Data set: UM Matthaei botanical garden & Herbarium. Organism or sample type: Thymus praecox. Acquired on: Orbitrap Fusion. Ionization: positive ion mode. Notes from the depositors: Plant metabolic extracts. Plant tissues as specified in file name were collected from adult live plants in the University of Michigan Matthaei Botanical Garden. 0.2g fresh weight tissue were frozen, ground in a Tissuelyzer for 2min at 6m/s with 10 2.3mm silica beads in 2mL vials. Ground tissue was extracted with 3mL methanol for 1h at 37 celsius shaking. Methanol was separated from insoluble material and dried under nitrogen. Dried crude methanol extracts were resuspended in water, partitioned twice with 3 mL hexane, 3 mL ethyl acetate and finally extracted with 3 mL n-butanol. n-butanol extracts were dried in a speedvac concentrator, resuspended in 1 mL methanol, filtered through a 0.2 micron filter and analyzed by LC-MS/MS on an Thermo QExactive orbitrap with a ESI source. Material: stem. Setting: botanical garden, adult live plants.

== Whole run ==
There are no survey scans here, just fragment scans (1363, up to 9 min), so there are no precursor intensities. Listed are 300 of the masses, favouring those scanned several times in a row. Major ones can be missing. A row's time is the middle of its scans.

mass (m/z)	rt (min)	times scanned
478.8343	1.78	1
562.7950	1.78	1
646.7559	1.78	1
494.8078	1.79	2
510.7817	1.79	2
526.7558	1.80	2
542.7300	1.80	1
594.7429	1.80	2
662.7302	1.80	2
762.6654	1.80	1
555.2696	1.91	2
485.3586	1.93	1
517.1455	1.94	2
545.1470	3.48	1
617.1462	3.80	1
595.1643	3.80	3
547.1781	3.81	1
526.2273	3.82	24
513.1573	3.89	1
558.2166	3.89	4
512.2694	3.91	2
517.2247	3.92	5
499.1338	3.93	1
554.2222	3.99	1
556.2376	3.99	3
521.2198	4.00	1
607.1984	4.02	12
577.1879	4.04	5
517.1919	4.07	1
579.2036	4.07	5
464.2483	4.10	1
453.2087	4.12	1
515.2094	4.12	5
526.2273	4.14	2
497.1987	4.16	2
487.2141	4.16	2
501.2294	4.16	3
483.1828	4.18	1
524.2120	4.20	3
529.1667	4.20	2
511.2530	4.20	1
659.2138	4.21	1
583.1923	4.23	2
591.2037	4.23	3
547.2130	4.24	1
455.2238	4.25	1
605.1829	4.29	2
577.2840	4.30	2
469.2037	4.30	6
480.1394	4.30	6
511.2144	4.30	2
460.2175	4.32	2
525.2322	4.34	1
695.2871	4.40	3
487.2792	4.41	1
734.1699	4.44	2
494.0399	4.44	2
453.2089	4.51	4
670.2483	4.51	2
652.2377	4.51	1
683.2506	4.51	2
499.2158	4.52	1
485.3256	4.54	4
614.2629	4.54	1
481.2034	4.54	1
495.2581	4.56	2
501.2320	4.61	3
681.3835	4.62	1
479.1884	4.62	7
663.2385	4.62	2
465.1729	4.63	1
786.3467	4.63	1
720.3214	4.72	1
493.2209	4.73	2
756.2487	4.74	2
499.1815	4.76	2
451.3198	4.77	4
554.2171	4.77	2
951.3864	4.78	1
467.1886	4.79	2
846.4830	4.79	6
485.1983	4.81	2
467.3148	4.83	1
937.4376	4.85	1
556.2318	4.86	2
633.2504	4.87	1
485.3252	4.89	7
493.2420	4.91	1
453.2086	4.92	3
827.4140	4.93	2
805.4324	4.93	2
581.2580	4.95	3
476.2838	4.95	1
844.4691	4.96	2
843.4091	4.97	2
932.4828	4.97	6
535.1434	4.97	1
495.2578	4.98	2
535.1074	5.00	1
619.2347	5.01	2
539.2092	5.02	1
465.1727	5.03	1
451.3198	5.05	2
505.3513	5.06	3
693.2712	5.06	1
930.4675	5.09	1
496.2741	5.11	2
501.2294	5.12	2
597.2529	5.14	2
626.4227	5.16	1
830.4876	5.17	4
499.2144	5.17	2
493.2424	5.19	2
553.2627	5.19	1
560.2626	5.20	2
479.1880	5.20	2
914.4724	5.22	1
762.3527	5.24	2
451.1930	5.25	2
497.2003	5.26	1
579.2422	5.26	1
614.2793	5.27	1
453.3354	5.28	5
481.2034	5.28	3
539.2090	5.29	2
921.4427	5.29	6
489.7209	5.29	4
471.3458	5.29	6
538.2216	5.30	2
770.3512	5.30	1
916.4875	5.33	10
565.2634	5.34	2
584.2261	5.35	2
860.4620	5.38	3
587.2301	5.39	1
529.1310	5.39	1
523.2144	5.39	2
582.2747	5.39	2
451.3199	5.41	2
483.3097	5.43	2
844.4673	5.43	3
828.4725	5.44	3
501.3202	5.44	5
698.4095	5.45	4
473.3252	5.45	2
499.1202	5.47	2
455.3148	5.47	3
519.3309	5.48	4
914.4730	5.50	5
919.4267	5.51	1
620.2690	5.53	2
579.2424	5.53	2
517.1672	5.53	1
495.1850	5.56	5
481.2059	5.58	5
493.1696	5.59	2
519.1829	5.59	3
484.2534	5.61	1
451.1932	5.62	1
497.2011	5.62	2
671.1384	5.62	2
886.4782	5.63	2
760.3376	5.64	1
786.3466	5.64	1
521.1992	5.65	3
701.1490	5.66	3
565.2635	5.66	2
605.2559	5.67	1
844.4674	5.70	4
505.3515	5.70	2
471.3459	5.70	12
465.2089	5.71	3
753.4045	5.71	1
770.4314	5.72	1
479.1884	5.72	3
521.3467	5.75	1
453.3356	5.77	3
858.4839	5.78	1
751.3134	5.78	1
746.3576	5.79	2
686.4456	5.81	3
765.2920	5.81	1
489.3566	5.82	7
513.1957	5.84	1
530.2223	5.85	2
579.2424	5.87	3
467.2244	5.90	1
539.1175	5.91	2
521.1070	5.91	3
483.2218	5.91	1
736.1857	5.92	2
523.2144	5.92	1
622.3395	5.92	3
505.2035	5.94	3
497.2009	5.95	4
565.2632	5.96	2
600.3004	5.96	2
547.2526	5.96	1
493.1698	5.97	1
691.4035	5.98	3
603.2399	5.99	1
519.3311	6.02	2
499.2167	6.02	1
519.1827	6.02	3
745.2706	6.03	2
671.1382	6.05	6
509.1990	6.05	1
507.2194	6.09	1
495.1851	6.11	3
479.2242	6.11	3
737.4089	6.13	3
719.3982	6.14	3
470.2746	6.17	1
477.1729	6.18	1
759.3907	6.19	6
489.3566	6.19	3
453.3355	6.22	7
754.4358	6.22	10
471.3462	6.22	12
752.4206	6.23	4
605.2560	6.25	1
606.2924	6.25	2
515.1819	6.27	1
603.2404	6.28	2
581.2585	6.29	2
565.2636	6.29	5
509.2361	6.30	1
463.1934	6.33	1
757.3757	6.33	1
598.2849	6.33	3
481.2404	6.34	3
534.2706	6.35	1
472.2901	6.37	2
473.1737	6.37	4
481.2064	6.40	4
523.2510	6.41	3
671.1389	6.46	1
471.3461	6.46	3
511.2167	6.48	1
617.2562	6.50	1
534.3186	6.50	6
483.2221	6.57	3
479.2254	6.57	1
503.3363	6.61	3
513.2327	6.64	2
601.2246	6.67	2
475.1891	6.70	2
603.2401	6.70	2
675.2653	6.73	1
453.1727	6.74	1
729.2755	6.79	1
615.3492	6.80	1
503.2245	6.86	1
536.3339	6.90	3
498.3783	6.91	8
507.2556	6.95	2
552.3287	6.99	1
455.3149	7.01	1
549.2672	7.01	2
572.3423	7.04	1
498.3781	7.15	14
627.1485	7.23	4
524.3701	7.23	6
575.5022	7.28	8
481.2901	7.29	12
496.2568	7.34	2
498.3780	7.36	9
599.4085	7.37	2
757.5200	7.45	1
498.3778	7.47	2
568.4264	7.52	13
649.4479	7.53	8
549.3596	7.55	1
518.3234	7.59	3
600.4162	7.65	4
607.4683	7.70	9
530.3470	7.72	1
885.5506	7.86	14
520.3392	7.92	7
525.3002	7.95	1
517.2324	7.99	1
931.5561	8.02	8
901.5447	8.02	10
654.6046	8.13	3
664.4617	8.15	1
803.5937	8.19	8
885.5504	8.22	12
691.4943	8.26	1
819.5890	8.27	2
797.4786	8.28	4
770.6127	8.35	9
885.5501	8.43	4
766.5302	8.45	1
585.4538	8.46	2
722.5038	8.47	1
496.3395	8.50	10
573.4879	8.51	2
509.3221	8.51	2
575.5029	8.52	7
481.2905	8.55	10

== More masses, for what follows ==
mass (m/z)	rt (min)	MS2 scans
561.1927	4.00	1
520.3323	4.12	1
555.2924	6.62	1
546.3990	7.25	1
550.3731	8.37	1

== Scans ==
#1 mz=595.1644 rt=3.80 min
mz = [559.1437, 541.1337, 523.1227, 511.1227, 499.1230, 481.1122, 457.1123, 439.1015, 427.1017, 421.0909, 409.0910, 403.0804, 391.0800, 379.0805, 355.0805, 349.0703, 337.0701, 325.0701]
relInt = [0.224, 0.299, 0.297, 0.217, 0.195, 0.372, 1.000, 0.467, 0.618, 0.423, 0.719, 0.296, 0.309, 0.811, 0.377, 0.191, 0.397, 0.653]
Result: Neutral formula C27H30O15 ([M+H]+); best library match Vicenin 2, SMILES O=c1cc(-c2ccc(O)cc2)oc2c(C3OC(CO)C(O)C(O)C3O)c(O)c(C3OC(CO)C(O)C(O)C3O)c(O)c12. Belongs to Phenylpropanoids and polyketides / Flavonoids.

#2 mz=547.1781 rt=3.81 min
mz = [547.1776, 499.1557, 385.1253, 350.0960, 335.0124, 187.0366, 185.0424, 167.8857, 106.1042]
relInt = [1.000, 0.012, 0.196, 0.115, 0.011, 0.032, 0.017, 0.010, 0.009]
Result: Mass differences fit C6H10O5 to 385.1253. [M+Na]+ of C25H32O12; a weak lead is COc1cc(C(O)C(CO)Oc2ccc(C=CCO)cc2OC2OC(CO)C(O)C(O)C2O)ccc1O or something close to it.
Chance of each structure for C25H32O12 [M+Na]+:
  COc1cc(C(O)C(CO)Oc2ccc(C=CCO)cc2OC2OC(CO)C(O)C(O)C2O)ccc1O 0.16
  COc1cc(C(O)C(O)COc2ccc(C=COC3OC(CO)C(O)C(O)C3O)cc2OC)ccc1O 0.09
  none of these 0.75

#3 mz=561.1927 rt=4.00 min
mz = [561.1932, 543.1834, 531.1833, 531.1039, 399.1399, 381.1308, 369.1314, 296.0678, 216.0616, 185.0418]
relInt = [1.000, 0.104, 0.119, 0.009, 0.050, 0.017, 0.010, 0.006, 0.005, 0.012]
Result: Mass differences fit H2O to 543.1834, CH2O to 531.1833, C6H10O5 to 399.1399, C6H12O6 to 381.1308. Likely Tanegoside (Not validated), COc1cc(C2OCC(C(OC3OC(CO)C(O)C(O)C3O)c3ccc(O)c(OC)c3)C2CO)ccc1O or a close isomer (C26H34O12, [M+Na]+). A better scan would help confirm this.
Chance of each structure for C26H34O12 [M+Na]+:
  Tanegoside (Not validated), COc1cc(C2OCC(C(OC3OC(CO)C(O)C(O)C3O)c3ccc(O)c(OC)c3)C2CO)ccc1O 0.13
  none of these 0.87

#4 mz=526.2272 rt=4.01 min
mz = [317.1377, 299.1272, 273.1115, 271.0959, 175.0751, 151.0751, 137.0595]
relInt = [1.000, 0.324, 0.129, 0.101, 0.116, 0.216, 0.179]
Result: [M+NH4]+ of C25H32O11; a weak lead is 4,7'-Epoxy-3'-methoxy-4',5,9,9'-lignanetetrol 9'-glucoside, COc1cc(C2Oc3c(O)cc(CCCO)cc3C2COC2OC(CO)C(O)C(O)C2O)ccc1O or something close to it. Likely class: 2-arylbenzofuran flavonoids.
Chance of each structure for C25H32O11 [M+NH4]+:
  4,7'-Epoxy-3'-methoxy-4',5,9,9'-lignanetetrol 9'-glucoside, COc1cc(C2Oc3c(O)cc(CCCO)cc3C2COC2OC(CO)C(O)C(O)C2O)ccc1O 0.28
  Massonianoside D, COc1cc(C2Oc3c(O)cc(CCCO)cc3C2CO)ccc1OC1OC(CO)C(O)C(O)C1O 0.04
  none of these 0.68

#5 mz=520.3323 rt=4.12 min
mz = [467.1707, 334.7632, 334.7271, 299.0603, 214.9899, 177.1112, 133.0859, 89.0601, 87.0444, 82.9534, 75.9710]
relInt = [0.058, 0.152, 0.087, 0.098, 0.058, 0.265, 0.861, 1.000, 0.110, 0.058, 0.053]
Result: [M+NH4]+ of C22H46O12: undecaethylene glycol, OCCOCCOCCOCCOCCOCCOCCOCCOCCOCCOCCO. Likely class: Organooxygen compounds.
Chance of each structure for C22H46O12 [M+NH4]+:
  undecaethylene glycol, OCCOCCOCCOCCOCCOCCOCCOCCOCCOCCOCCO 0.93
  none of these 0.07

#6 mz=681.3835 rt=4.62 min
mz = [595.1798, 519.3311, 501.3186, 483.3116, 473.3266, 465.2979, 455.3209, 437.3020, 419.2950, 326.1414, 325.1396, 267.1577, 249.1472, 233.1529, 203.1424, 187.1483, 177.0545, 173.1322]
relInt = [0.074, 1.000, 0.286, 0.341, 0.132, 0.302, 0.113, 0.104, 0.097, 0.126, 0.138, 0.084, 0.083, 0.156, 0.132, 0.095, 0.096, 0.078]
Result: Mass differences fit C6H10O5 to 519.3311, C6H12O6 to 501.3186. [M+H]+ of C36H56O12; a weak lead is CC1(C)CCC2(C(=O)OC3OC(CO)C(O)C(O)C3O)CCC3(C)C(=CC(=O)C4C5(C)CC(O)C(O)C(C)(CO)C5CCC43C)C2C1O or something close to it.
Chance of each structure for C36H56O12 [M+H]+:
  CC1(C)CCC2(C(=O)OC3OC(CO)C(O)C(O)C3O)CCC3(C)C(=CC(=O)C4C5(C)CC(O)C(O)C(C)(CO)C5CCC43C)C2C1O 0.28
  Suavissimoside R1, CC1CCC2(C(=O)OC3OC(CO)C(O)C(O)C3O)CCC3(C)C(=CCC4C5(C)CC(O)C(O)C(C)(C(=O)O)C5CCC43C)C2C1(C)O 0.04
  none of these 0.68

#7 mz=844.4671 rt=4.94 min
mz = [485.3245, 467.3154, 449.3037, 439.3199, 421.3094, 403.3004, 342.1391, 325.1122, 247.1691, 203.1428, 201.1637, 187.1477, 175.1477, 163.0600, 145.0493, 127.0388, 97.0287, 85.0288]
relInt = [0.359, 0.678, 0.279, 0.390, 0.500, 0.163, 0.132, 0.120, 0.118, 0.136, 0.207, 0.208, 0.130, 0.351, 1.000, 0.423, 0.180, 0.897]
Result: [M+NH4]+ of C42H66O16; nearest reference CC1CCC2(C(=O)OC3OC(COC4OC(CO)C(O)C(O)C4O)C(O)C(O)C3O)CCC3(C)C(=CCC4C5(C)CCC(O)C(C)(C(=O)O)C5CCC43C)C2C1(C)O, or a close isomer. Compound class: Prenol lipids.

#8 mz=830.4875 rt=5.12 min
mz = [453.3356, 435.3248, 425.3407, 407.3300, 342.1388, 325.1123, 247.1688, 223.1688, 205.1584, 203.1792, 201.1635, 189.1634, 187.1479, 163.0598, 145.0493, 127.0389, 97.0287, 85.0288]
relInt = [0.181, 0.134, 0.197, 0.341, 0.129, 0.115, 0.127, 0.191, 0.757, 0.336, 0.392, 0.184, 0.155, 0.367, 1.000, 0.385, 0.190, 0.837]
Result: [M+NH4]+ of C42H68O15; a weak lead is CC1(C)CCC2(C(=O)OC3OC(CO)C(O)C(O)C3OC3OC(CO)C(O)C(O)C3O)CCC3(C)C(=CCC4C5(C)CC(O)C(O)C(C)(C)C5CCC43C)C2C1O or something close to it. Likely class: Prenol lipids.
Chance of each structure for C42H68O15 [M+NH4]+:
  CC1(C)CCC2(C(=O)OC3OC(CO)C(O)C(O)C3OC3OC(CO)C(O)C(O)C3O)CCC3(C)C(=CCC4C5(C)CC(O)C(O)C(C)(C)C5CCC43C)C2C1O 0.33
  CC1(C)CCC2(C(=O)OC3OC(COC4OC(CO)C(O)C(O)C4O)C(O)C(O)C3O)CCC3(C)C(=CCC4C5(C)CC(O)C(O)C(C)(C)C5CCC43C)C2C1O 0.03
  none of these 0.64

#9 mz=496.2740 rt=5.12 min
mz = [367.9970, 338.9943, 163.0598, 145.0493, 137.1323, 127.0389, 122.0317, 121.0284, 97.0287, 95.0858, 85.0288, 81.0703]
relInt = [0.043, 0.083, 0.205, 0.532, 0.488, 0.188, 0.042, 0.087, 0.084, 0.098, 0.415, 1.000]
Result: [M+NH4]+ of C22H38O11; a weak lead is Jasminoside N, CC(C)=CCCC(C)=CCOC1OC(COC2OC(CO)C(O)C(O)C2O)C(O)C(O)C1O or something close to it.
Chance of each structure for C22H38O11 [M+NH4]+:
  Jasminoside N, CC(C)=CCCC(C)=CCOC1OC(COC2OC(CO)C(O)C(O)C2O)C(O)C(O)C1O 0.12
  C=CC(C)(CCC=C(C)C)OC1OC(CO)C(OC2OC(CO)C(O)C(O)C2O)C(O)C1O 0.09
  CC(C)=CCCC(C)=CCOC1OC(CO)C(OC2OC(CO)C(O)C(O)C2O)C(O)C1O 0.06
  C=CC(C)(CCC=C(C)C)OC1OC(COC2OC(CO)C(O)C(O)C2O)C(O)C(O)C1O (in silico) 0.03
  none of these 0.70

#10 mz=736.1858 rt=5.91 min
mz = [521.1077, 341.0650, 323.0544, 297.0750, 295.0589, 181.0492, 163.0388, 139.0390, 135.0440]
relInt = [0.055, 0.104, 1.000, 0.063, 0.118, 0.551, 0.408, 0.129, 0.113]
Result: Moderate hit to Salvianolic acid B, O=C(C=Cc1ccc(O)c2c1C(C(=O)OC(Cc1ccc(O)c(O)c1)C(=O)O)C(c1ccc(O)c(O)c1)O2)OC(Cc1ccc(O)c(O)c1)C(=O)O; C36H30O16 as [M+NH4]+. The formula is firmer than the structure.

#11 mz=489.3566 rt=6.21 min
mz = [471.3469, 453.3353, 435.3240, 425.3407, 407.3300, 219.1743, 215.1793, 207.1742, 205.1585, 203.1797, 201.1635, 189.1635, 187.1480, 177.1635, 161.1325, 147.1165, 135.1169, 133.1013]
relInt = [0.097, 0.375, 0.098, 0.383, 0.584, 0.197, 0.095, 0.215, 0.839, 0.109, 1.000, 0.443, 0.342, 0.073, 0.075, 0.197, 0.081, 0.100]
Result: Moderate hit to euscaphic acid, CC1CCC2(C(=O)O)CCC3(C)C(=CCC4C5(C)CC(O)C(O)C(C)(C)C5CCC43C)C2C1(C)O; C30H48O5 as [M+H]+. The formula is firmer than the structure. The isomer uncaric acid (CC1CCC2(C(=O)O)CCC3(C)C(=CCC4C5(C)CCC(O)C(C)(C)C5C(O)CC43C)C2C1(C)O) fits about as well.

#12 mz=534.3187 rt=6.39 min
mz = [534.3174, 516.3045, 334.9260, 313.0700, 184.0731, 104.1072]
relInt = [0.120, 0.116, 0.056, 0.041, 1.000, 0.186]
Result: Probably PC 18:2, C26H48NO8P, as [M+H]+.

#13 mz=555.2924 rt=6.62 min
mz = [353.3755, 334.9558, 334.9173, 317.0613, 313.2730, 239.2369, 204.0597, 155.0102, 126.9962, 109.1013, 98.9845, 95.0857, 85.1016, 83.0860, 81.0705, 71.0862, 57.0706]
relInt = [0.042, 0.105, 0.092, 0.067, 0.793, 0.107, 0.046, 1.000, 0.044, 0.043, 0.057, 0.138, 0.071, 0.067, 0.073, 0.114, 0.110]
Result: Probably LPI 16:0, C25H49O12P, as [M+H-H2O]+.

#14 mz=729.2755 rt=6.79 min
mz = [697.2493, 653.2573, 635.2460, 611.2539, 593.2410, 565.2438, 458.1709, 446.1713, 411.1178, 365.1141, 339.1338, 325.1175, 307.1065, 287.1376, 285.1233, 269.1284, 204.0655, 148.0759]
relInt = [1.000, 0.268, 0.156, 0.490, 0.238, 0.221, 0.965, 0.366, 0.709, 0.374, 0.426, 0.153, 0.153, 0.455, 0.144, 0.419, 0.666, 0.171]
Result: Formula C38H40N4O11, ion [M+H]+. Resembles Sao-PxB (C=CC1=C(C)C(=Cc2[nH]c(C3c4[nH]c(Cc5[nH]c(C=O)c(C)c5CCOC(=O)CC(=O)O)c(C)c4C(=O)C3C(=O)OC)c(CCC(=O)O)c2C)NC1=O) but not peak for peak; possibly an isomer.

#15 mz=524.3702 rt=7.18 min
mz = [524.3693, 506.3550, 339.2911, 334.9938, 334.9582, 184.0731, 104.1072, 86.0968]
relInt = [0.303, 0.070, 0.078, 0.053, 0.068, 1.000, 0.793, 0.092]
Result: LPC 18:0, C26H54NO7P, [M+H]+; lysophosphatidylcholine by its class-specific fragments.

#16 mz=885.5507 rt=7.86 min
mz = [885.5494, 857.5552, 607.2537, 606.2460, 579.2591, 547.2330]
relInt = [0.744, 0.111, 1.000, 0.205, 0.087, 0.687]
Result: Mass differences fit CO to 857.5552. [M+H]+ of C55H72N4O6; a weak lead is Pheophytin-b, C=Cc1c(C)c2cc3nc(c4c5[nH]c(cc6nc(cc1[nH]2)C(C=O)=C6CC)c(C)c5C(=O)C4C(=O)OC)C(CCC(=O)OCC=C(C)CCCC(C)CCCC(C)CCCC(C)C)C3C or something close to it.

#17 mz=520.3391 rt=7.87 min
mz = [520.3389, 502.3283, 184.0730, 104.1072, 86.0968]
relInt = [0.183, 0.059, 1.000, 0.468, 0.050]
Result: Fragments are those of a lysophosphatidylcholine. Mass fits LPC 18:2, C26H50NO7P, as [M+H]+. The chain is known only by its carbons and double bonds.

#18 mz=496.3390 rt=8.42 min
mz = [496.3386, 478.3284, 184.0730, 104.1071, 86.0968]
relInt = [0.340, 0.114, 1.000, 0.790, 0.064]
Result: LPC 16:0, C24H50NO7P, [M+H]+; lysophosphatidylcholine by its class-specific fragments.

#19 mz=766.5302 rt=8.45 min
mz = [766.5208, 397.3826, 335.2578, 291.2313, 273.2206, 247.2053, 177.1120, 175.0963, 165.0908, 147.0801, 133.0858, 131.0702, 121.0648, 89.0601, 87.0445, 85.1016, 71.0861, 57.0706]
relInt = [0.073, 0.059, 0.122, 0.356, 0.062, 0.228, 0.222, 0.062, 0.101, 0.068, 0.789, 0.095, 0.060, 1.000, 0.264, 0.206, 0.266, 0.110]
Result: [M+NH4]+ of C39H72O13; a weak lead is CCCCCCCCCc1ccc(OCCOCCOCCOCCOCCOCCOCCOCCOCCOCCOCCOCCO)cc1 or something close to it.
Chance of each structure for C39H72O13 [M+NH4]+:
  CCCCCCCCCc1ccc(OCCOCCOCCOCCOCCOCCOCCOCCOCCOCCOCCOCCO)cc1 0.33
  CCCCCCC(C)(C)c1ccc(OCCOCCOCCOCCOCCOCCOCCOCCOCCOCCOCCOCCO)cc1 0.04
  none of these 0.63

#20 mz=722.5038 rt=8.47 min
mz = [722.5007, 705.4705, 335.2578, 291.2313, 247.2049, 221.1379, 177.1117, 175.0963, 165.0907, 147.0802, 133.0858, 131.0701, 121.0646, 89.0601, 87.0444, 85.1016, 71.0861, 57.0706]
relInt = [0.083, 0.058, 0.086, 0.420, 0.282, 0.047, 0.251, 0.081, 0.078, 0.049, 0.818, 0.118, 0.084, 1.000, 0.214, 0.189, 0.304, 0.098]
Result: [M+NH4]+ of C37H68O12; a weak lead is CCCCCCCCCc1ccc(OCCOCCOCCOCCOCCOCCOCCOCCOCCOCCOCCO)cc1 or something close to it. Likely class: Phenol ethers.
Chance of each structure for C37H68O12 [M+NH4]+:
  CCCCCCCCCc1ccc(OCCOCCOCCOCCOCCOCCOCCOCCOCCOCCOCCO)cc1 0.37
  CCCCCCC(C)(C)c1ccc(OCCOCCOCCOCCOCCOCCOCCOCCOCCOCCOCCO)cc1 0.11
  CCC(C)CCC(CC)c1ccc(OCCOCCOCCOCCOCCOCCOCCOCCOCCOCCOCCO)cc1 0.06
  none of these 0.46

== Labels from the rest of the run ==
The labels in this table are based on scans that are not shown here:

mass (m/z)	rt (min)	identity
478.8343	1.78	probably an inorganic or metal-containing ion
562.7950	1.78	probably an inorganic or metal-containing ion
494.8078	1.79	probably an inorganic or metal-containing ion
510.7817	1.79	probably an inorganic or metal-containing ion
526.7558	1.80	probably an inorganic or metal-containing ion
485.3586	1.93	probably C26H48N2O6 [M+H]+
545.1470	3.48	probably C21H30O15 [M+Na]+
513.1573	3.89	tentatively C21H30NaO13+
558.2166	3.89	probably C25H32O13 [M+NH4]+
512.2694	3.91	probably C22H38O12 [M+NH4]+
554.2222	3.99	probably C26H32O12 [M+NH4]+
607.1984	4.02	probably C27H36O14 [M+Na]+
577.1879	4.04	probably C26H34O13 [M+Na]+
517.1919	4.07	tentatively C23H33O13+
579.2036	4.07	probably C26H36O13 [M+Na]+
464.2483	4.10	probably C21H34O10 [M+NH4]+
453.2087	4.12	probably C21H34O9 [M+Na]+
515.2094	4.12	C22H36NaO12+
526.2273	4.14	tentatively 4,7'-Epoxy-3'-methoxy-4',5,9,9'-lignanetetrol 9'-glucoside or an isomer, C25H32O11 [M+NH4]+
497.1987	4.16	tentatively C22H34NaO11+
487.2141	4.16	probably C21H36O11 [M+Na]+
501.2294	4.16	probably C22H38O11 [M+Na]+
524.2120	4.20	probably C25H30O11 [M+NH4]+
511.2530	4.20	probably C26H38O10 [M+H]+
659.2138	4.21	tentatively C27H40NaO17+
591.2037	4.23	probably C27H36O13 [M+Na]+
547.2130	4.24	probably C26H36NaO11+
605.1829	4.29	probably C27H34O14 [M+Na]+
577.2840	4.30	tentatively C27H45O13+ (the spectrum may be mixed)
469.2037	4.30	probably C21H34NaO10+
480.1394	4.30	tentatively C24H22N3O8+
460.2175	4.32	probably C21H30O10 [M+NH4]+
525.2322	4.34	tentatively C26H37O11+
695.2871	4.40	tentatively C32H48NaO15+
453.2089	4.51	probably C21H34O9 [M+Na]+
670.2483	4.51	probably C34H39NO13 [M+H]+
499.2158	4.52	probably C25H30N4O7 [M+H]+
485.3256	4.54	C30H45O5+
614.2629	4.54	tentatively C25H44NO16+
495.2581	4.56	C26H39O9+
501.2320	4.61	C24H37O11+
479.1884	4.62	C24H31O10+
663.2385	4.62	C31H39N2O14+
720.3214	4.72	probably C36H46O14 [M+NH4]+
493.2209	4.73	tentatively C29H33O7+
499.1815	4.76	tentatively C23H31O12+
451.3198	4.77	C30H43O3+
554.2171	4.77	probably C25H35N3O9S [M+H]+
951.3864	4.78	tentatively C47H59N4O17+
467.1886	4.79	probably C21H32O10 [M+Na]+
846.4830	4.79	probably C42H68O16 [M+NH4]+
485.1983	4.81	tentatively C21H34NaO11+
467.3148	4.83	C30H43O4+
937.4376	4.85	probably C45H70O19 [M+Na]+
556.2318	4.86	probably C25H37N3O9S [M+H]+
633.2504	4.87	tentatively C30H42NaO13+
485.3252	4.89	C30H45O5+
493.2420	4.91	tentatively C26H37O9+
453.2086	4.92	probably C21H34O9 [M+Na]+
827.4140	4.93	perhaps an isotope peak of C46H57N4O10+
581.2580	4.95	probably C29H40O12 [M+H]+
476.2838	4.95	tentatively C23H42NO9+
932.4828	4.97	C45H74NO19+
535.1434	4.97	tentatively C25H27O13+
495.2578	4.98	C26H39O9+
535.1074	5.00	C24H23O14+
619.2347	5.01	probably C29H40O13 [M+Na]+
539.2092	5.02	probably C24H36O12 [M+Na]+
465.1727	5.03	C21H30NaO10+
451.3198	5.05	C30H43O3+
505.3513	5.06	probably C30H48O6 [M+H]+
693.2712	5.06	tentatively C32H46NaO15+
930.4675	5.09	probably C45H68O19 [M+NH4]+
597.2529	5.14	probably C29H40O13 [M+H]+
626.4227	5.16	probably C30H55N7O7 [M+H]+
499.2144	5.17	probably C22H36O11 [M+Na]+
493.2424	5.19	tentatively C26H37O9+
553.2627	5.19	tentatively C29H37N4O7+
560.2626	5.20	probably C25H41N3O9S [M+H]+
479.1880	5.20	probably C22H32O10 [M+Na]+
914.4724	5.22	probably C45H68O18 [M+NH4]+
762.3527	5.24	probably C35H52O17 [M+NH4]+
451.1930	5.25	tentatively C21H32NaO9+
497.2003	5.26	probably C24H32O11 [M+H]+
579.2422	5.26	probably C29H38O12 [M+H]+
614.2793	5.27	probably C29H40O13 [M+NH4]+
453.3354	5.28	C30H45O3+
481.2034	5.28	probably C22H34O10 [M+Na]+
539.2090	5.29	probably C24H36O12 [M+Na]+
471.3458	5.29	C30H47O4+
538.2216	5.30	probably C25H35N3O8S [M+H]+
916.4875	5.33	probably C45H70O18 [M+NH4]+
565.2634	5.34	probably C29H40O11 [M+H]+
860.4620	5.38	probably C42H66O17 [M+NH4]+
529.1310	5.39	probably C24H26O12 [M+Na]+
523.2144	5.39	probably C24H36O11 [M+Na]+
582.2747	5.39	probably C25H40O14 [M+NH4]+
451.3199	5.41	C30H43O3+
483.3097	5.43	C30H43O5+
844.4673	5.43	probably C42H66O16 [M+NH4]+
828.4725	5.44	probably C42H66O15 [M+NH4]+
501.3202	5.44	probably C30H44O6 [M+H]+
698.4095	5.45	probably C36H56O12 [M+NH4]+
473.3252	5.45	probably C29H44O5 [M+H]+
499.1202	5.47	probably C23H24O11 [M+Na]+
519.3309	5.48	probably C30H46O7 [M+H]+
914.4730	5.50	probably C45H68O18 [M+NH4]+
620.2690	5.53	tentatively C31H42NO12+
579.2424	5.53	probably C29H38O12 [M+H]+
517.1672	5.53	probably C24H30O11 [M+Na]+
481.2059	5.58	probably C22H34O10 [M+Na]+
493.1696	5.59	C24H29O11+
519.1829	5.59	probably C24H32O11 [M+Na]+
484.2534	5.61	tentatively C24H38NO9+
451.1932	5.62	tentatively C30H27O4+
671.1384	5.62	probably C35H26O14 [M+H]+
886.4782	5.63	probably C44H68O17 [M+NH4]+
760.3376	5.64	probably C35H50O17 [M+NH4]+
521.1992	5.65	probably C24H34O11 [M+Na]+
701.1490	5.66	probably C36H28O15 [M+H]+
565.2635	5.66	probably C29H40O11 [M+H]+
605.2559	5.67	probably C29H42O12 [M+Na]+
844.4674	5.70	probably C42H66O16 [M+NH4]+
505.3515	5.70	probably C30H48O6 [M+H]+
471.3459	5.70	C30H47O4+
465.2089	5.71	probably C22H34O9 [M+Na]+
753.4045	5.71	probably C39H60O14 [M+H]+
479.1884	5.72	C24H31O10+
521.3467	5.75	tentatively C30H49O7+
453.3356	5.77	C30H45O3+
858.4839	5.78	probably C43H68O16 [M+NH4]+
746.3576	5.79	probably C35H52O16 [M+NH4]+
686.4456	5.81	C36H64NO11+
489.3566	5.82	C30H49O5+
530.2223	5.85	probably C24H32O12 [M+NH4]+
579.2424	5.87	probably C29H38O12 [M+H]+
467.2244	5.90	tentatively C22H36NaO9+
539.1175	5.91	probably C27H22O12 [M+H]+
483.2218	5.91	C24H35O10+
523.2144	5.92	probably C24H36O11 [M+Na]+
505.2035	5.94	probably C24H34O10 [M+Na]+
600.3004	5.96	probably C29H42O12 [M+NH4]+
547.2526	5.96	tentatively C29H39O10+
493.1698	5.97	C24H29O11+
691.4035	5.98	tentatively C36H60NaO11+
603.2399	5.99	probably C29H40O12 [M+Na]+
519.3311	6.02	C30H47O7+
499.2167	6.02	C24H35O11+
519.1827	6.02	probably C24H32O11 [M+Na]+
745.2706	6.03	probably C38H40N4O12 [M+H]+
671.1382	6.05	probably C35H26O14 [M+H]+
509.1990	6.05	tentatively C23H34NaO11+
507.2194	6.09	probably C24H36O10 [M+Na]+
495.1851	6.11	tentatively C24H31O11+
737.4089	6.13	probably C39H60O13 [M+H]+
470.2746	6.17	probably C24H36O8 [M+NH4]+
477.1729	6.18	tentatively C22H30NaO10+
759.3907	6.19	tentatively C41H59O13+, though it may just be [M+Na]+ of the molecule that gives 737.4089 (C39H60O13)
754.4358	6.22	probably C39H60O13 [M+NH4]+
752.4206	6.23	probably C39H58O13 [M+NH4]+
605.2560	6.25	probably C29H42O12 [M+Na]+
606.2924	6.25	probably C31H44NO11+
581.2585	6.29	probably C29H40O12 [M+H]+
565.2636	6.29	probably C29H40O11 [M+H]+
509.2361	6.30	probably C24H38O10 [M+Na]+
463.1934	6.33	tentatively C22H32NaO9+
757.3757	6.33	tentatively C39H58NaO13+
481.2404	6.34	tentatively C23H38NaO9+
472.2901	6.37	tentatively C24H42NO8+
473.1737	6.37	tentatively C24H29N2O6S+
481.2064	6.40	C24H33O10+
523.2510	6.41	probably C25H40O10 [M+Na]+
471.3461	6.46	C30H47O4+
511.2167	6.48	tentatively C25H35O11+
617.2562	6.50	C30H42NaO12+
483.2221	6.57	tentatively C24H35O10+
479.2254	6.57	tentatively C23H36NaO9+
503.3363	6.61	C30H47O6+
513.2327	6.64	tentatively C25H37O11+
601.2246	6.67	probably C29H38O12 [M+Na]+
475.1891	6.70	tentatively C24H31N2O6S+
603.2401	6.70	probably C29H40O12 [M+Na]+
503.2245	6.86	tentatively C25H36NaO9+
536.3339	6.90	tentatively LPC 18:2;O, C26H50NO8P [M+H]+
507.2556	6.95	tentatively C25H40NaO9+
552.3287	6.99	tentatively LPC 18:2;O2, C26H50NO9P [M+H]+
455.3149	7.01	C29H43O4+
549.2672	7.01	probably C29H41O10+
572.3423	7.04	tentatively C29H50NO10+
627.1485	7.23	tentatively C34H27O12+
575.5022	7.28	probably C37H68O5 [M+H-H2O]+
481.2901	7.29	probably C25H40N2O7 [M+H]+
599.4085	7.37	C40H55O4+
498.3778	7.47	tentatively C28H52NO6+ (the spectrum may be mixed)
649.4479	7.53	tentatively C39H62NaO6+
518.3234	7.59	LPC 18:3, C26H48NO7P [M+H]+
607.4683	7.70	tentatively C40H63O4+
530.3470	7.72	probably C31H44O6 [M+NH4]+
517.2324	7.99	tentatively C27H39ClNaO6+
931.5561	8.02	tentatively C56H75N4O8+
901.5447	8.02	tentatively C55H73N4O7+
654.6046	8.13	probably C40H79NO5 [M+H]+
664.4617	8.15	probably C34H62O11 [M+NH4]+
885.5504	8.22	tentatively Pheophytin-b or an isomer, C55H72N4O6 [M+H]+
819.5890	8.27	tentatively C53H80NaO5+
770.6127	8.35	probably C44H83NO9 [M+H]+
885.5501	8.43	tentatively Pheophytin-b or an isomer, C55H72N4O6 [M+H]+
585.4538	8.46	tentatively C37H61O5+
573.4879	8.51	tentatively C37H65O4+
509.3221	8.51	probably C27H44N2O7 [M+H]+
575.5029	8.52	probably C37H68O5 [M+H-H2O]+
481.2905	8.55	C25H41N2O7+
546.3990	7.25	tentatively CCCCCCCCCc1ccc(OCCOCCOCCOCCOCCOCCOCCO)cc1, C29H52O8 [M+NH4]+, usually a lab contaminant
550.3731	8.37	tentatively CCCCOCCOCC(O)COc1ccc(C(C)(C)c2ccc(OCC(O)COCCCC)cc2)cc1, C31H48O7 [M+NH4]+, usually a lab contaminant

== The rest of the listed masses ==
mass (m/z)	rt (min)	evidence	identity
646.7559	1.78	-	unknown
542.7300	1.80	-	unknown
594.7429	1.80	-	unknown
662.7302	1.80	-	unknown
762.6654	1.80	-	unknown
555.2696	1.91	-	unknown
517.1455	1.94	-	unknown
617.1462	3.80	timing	probably [M+Na]+ of the molecule that gives 595.1643 (putatively Vicenin 2)
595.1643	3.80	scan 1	putatively Vicenin 2, C27H30O15 [M+H]+
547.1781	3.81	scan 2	tentatively COc1cc(C(O)C(CO)Oc2ccc(C=CCO)cc2OC2OC(CO)C(O)C(O)C2O)ccc1O or an isomer, C25H32O12 [M+Na]+
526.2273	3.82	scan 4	tentatively 4,7'-Epoxy-3'-methoxy-4',5,9,9'-lignanetetrol 9'-glucoside or an isomer, C25H32O11 [M+NH4]+
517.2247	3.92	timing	probably [M+Na]+ of the molecule that gives 512.2694 (C22H38O12)
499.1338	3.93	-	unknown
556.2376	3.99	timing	probably [M+NH4]+ of the molecule that gives 561.1927 (likely Tanegoside (Not validated) or an isomer)
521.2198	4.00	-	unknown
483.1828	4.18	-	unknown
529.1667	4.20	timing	probably [M+Na]+ of the molecule that gives 524.2120 (C25H30O11)
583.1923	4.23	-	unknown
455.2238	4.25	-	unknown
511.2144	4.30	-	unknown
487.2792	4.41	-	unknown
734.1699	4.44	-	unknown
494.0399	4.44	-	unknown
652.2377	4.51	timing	probably [M+H-H2O]+ of the molecule that gives 670.2483 (C34H39NO13)
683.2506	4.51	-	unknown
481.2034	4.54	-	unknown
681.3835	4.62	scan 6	tentatively CC1(C)CCC2(C(=O)OC3OC(CO)C(O)C(O)C3O)CCC3(C)C(=CC(=O)C4C5(C)CC(O)C(O)C(C)(CO)C5CCC43C)C2C1O or an isomer, C36H56O12 [M+H]+
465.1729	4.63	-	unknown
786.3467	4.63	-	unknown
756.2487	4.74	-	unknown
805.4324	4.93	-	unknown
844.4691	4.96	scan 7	tentatively CC1CCC2(C(=O)OC3OC(COC4OC(CO)C(O)C(O)C4O)C(O)C(O)C3O)CCC3(C)C(=CCC4C5(C)CCC(O)C(C)(C(=O)O)C5CCC43C)C2C1(C)O or an isomer, C42H66O16 [M+NH4]+
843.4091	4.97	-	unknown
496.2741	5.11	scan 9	tentatively Jasminoside N or an isomer, C22H38O11 [M+NH4]+
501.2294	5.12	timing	probably [M+Na]+ of the molecule that gives 496.2741 (tentatively Jasminoside N or an isomer)
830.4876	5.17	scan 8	tentatively CC1(C)CCC2(C(=O)OC3OC(CO)C(O)C(O)C3OC3OC(CO)C(O)C(O)C3O)CCC3(C)C(=CCC4C5(C)CC(O)C(O)C(C)(C)C5CCC43C)C2C1O or an isomer, C42H68O15 [M+NH4]+
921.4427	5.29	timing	probably [M+Na]+ of the molecule that gives 916.4875 (C45H70O18)
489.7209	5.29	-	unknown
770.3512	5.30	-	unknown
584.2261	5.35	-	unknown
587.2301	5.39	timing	probably [M+Na]+ of the molecule that gives 582.2747 (C25H40O14)
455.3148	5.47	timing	probably [M+H-H2O]+ of the molecule that gives 473.3252 (C29H44O5)
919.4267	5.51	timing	probably [M+Na]+ of the molecule that gives 914.4730 (C45H68O18)
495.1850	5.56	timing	probably [M+H]+ of the molecule that gives 517.1672 (C24H30O11)
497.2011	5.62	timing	probably [M+H]+ of the molecule that gives 519.1829 (C24H32O11)
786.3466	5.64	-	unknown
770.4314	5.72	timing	probably [M+NH4]+ of the molecule that gives 753.4045 (C39H60O14)
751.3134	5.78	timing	probably [M+Na]+ of the molecule that gives 746.3576 (C35H52O16)
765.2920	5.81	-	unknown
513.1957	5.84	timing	probably [M+H]+ of the molecule that gives 530.2223 (C24H32O12)
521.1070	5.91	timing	probably [M+H-H2O]+ of the molecule that gives 539.1175 (C27H22O12)
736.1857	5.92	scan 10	tentatively Salvianolic acid B or an isomer, C36H30O16 [M+NH4]+
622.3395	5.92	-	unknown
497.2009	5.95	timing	probably [M+H]+ of the molecule that gives 519.1827 (C24H32O11)
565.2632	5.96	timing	probably [M+H-H2O]+ of the molecule that gives 600.3004 (C29H42O12)
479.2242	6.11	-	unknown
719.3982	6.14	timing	probably [M+H-H2O]+ of the molecule that gives 737.4089 (C39H60O13)
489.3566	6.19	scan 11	tentatively euscaphic acid or an isomer, C30H48O5 [M+H]+
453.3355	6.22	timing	probably [M+H-2H2O]+ of the molecule that gives 489.3566 (tentatively euscaphic acid or an isomer)
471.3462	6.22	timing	probably [M+H-H2O]+ of the molecule that gives 489.3566 (tentatively euscaphic acid or an isomer)
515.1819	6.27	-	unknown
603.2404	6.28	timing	probably [M+Na]+ of the molecule that gives 581.2585 (C29H40O12)
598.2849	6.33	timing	probably [M+NH4]+ of the molecule that gives 581.2585 (C29H40O12)
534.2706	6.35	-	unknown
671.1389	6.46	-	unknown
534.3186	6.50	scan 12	likely PC 18:2, C26H48NO8P [M+H]+
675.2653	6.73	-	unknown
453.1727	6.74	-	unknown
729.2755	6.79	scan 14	tentatively Sao-PxB or an isomer, C38H40N4O11 [M+H]+
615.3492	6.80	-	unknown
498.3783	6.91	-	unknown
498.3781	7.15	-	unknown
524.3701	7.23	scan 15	LPC 18:0, C26H54NO7P [M+H]+
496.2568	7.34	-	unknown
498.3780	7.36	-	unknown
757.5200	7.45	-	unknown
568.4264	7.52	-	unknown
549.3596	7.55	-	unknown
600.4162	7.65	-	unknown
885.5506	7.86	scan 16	tentatively Pheophytin-b or an isomer, C55H72N4O6 [M+H]+
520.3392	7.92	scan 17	LPC 18:2, C26H50NO7P [M+H]+
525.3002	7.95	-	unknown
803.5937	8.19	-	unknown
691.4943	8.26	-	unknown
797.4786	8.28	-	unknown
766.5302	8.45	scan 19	tentatively CCCCCCCCCc1ccc(OCCOCCOCCOCCOCCOCCOCCOCCOCCOCCOCCOCCO)cc1 or an isomer, C39H72O13 [M+NH4]+, usually a lab contaminant
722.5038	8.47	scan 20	tentatively CCCCCCCCCc1ccc(OCCOCCOCCOCCOCCOCCOCCOCCOCCOCCOCCO)cc1 or an isomer, C37H68O12 [M+NH4]+, usually a lab contaminant
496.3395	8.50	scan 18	LPC 16:0, C24H50NO7P [M+H]+
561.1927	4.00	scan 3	likely Tanegoside (Not validated) or an isomer, C26H34O12 [M+Na]+
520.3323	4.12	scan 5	undecaethylene glycol, C22H46O12 [M+NH4]+, usually a lab contaminant
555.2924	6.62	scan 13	likely LPI 16:0, C25H49O12P [M+H-H2O]+

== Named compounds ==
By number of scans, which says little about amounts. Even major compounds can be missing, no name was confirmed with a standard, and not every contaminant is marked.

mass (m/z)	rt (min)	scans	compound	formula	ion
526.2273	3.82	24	tentatively 4,7'-Epoxy-3'-methoxy-4',5,9,9'-lignanetetrol 9'-glucoside or an isomer	C25H32O11	[M+NH4]+
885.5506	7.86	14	tentatively Pheophytin-b or an isomer	C55H72N4O6	[M+H]+
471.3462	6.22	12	tentatively euscaphic acid or an isomer	C30H48O5	probably [M+H-H2O]+
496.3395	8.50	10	LPC 16:0	C24H50NO7P	[M+H]+
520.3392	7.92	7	LPC 18:2	C26H50NO7P	[M+H]+
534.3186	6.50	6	likely PC 18:2	C26H48NO8P	[M+H]+
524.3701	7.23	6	LPC 18:0	C26H54NO7P	[M+H]+
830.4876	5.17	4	tentatively CC1(C)CCC2(C(=O)OC3OC(CO)C(O)C(O)C3OC3OC(CO)C(O)C(O)C3O)CCC3(C)C(=CCC4C5(C)CC(O)C(O)C(C)(C)C5CCC43C)C2C1O or an isomer	C42H68O15	[M+NH4]+
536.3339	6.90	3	tentatively LPC 18:2;O	C26H50NO8P	[M+H]+
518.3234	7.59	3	LPC 18:3	C26H48NO7P	[M+H]+
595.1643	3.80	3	putatively Vicenin 2	C27H30O15	[M+H]+
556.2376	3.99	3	likely Tanegoside (Not validated) or an isomer	C26H34O12	probably [M+NH4]+
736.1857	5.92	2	tentatively Salvianolic acid B or an isomer	C36H30O16	[M+NH4]+
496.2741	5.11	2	tentatively Jasminoside N or an isomer	C22H38O11	[M+NH4]+
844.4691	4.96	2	tentatively CC1CCC2(C(=O)OC3OC(COC4OC(CO)C(O)C(O)C4O)C(O)C(O)C3O)CCC3(C)C(=CCC4C5(C)CCC(O)C(C)(C(=O)O)C5CCC43C)C2C1(C)O or an isomer	C42H66O16	[M+NH4]+
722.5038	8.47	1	tentatively CCCCCCCCCc1ccc(OCCOCCOCCOCCOCCOCCOCCOCCOCCOCCOCCO)cc1 or an isomer, usually a lab contaminant	C37H68O12	[M+NH4]+
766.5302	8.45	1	tentatively CCCCCCCCCc1ccc(OCCOCCOCCOCCOCCOCCOCCOCCOCCOCCOCCOCCO)cc1 or an isomer, usually a lab contaminant	C39H72O13	[M+NH4]+
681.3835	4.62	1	tentatively CC1(C)CCC2(C(=O)OC3OC(CO)C(O)C(O)C3O)CCC3(C)C(=CC(=O)C4C5(C)CC(O)C(O)C(C)(CO)C5CCC43C)C2C1O or an isomer	C36H56O12	[M+H]+
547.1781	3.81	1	tentatively COc1cc(C(O)C(CO)Oc2ccc(C=CCO)cc2OC2OC(CO)C(O)C(O)C2O)ccc1O or an isomer	C25H32O12	[M+Na]+
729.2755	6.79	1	tentatively Sao-PxB or an isomer	C38H40N4O11	[M+H]+
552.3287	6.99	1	tentatively LPC 18:2;O2	C26H50NO9P	[M+H]+
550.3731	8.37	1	tentatively CCCCOCCOCC(O)COc1ccc(C(C)(C)c2ccc(OCC(O)COCCCC)cc2)cc1, usually a lab contaminant	C31H48O7	[M+NH4]+
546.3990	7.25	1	tentatively CCCCCCCCCc1ccc(OCCOCCOCCOCCOCCOCCOCCO)cc1, usually a lab contaminant	C29H52O8	[M+NH4]+
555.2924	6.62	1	likely LPI 16:0	C25H49O12P	[M+H-H2O]+
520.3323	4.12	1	undecaethylene glycol, usually a lab contaminant	C22H46O12	[M+NH4]+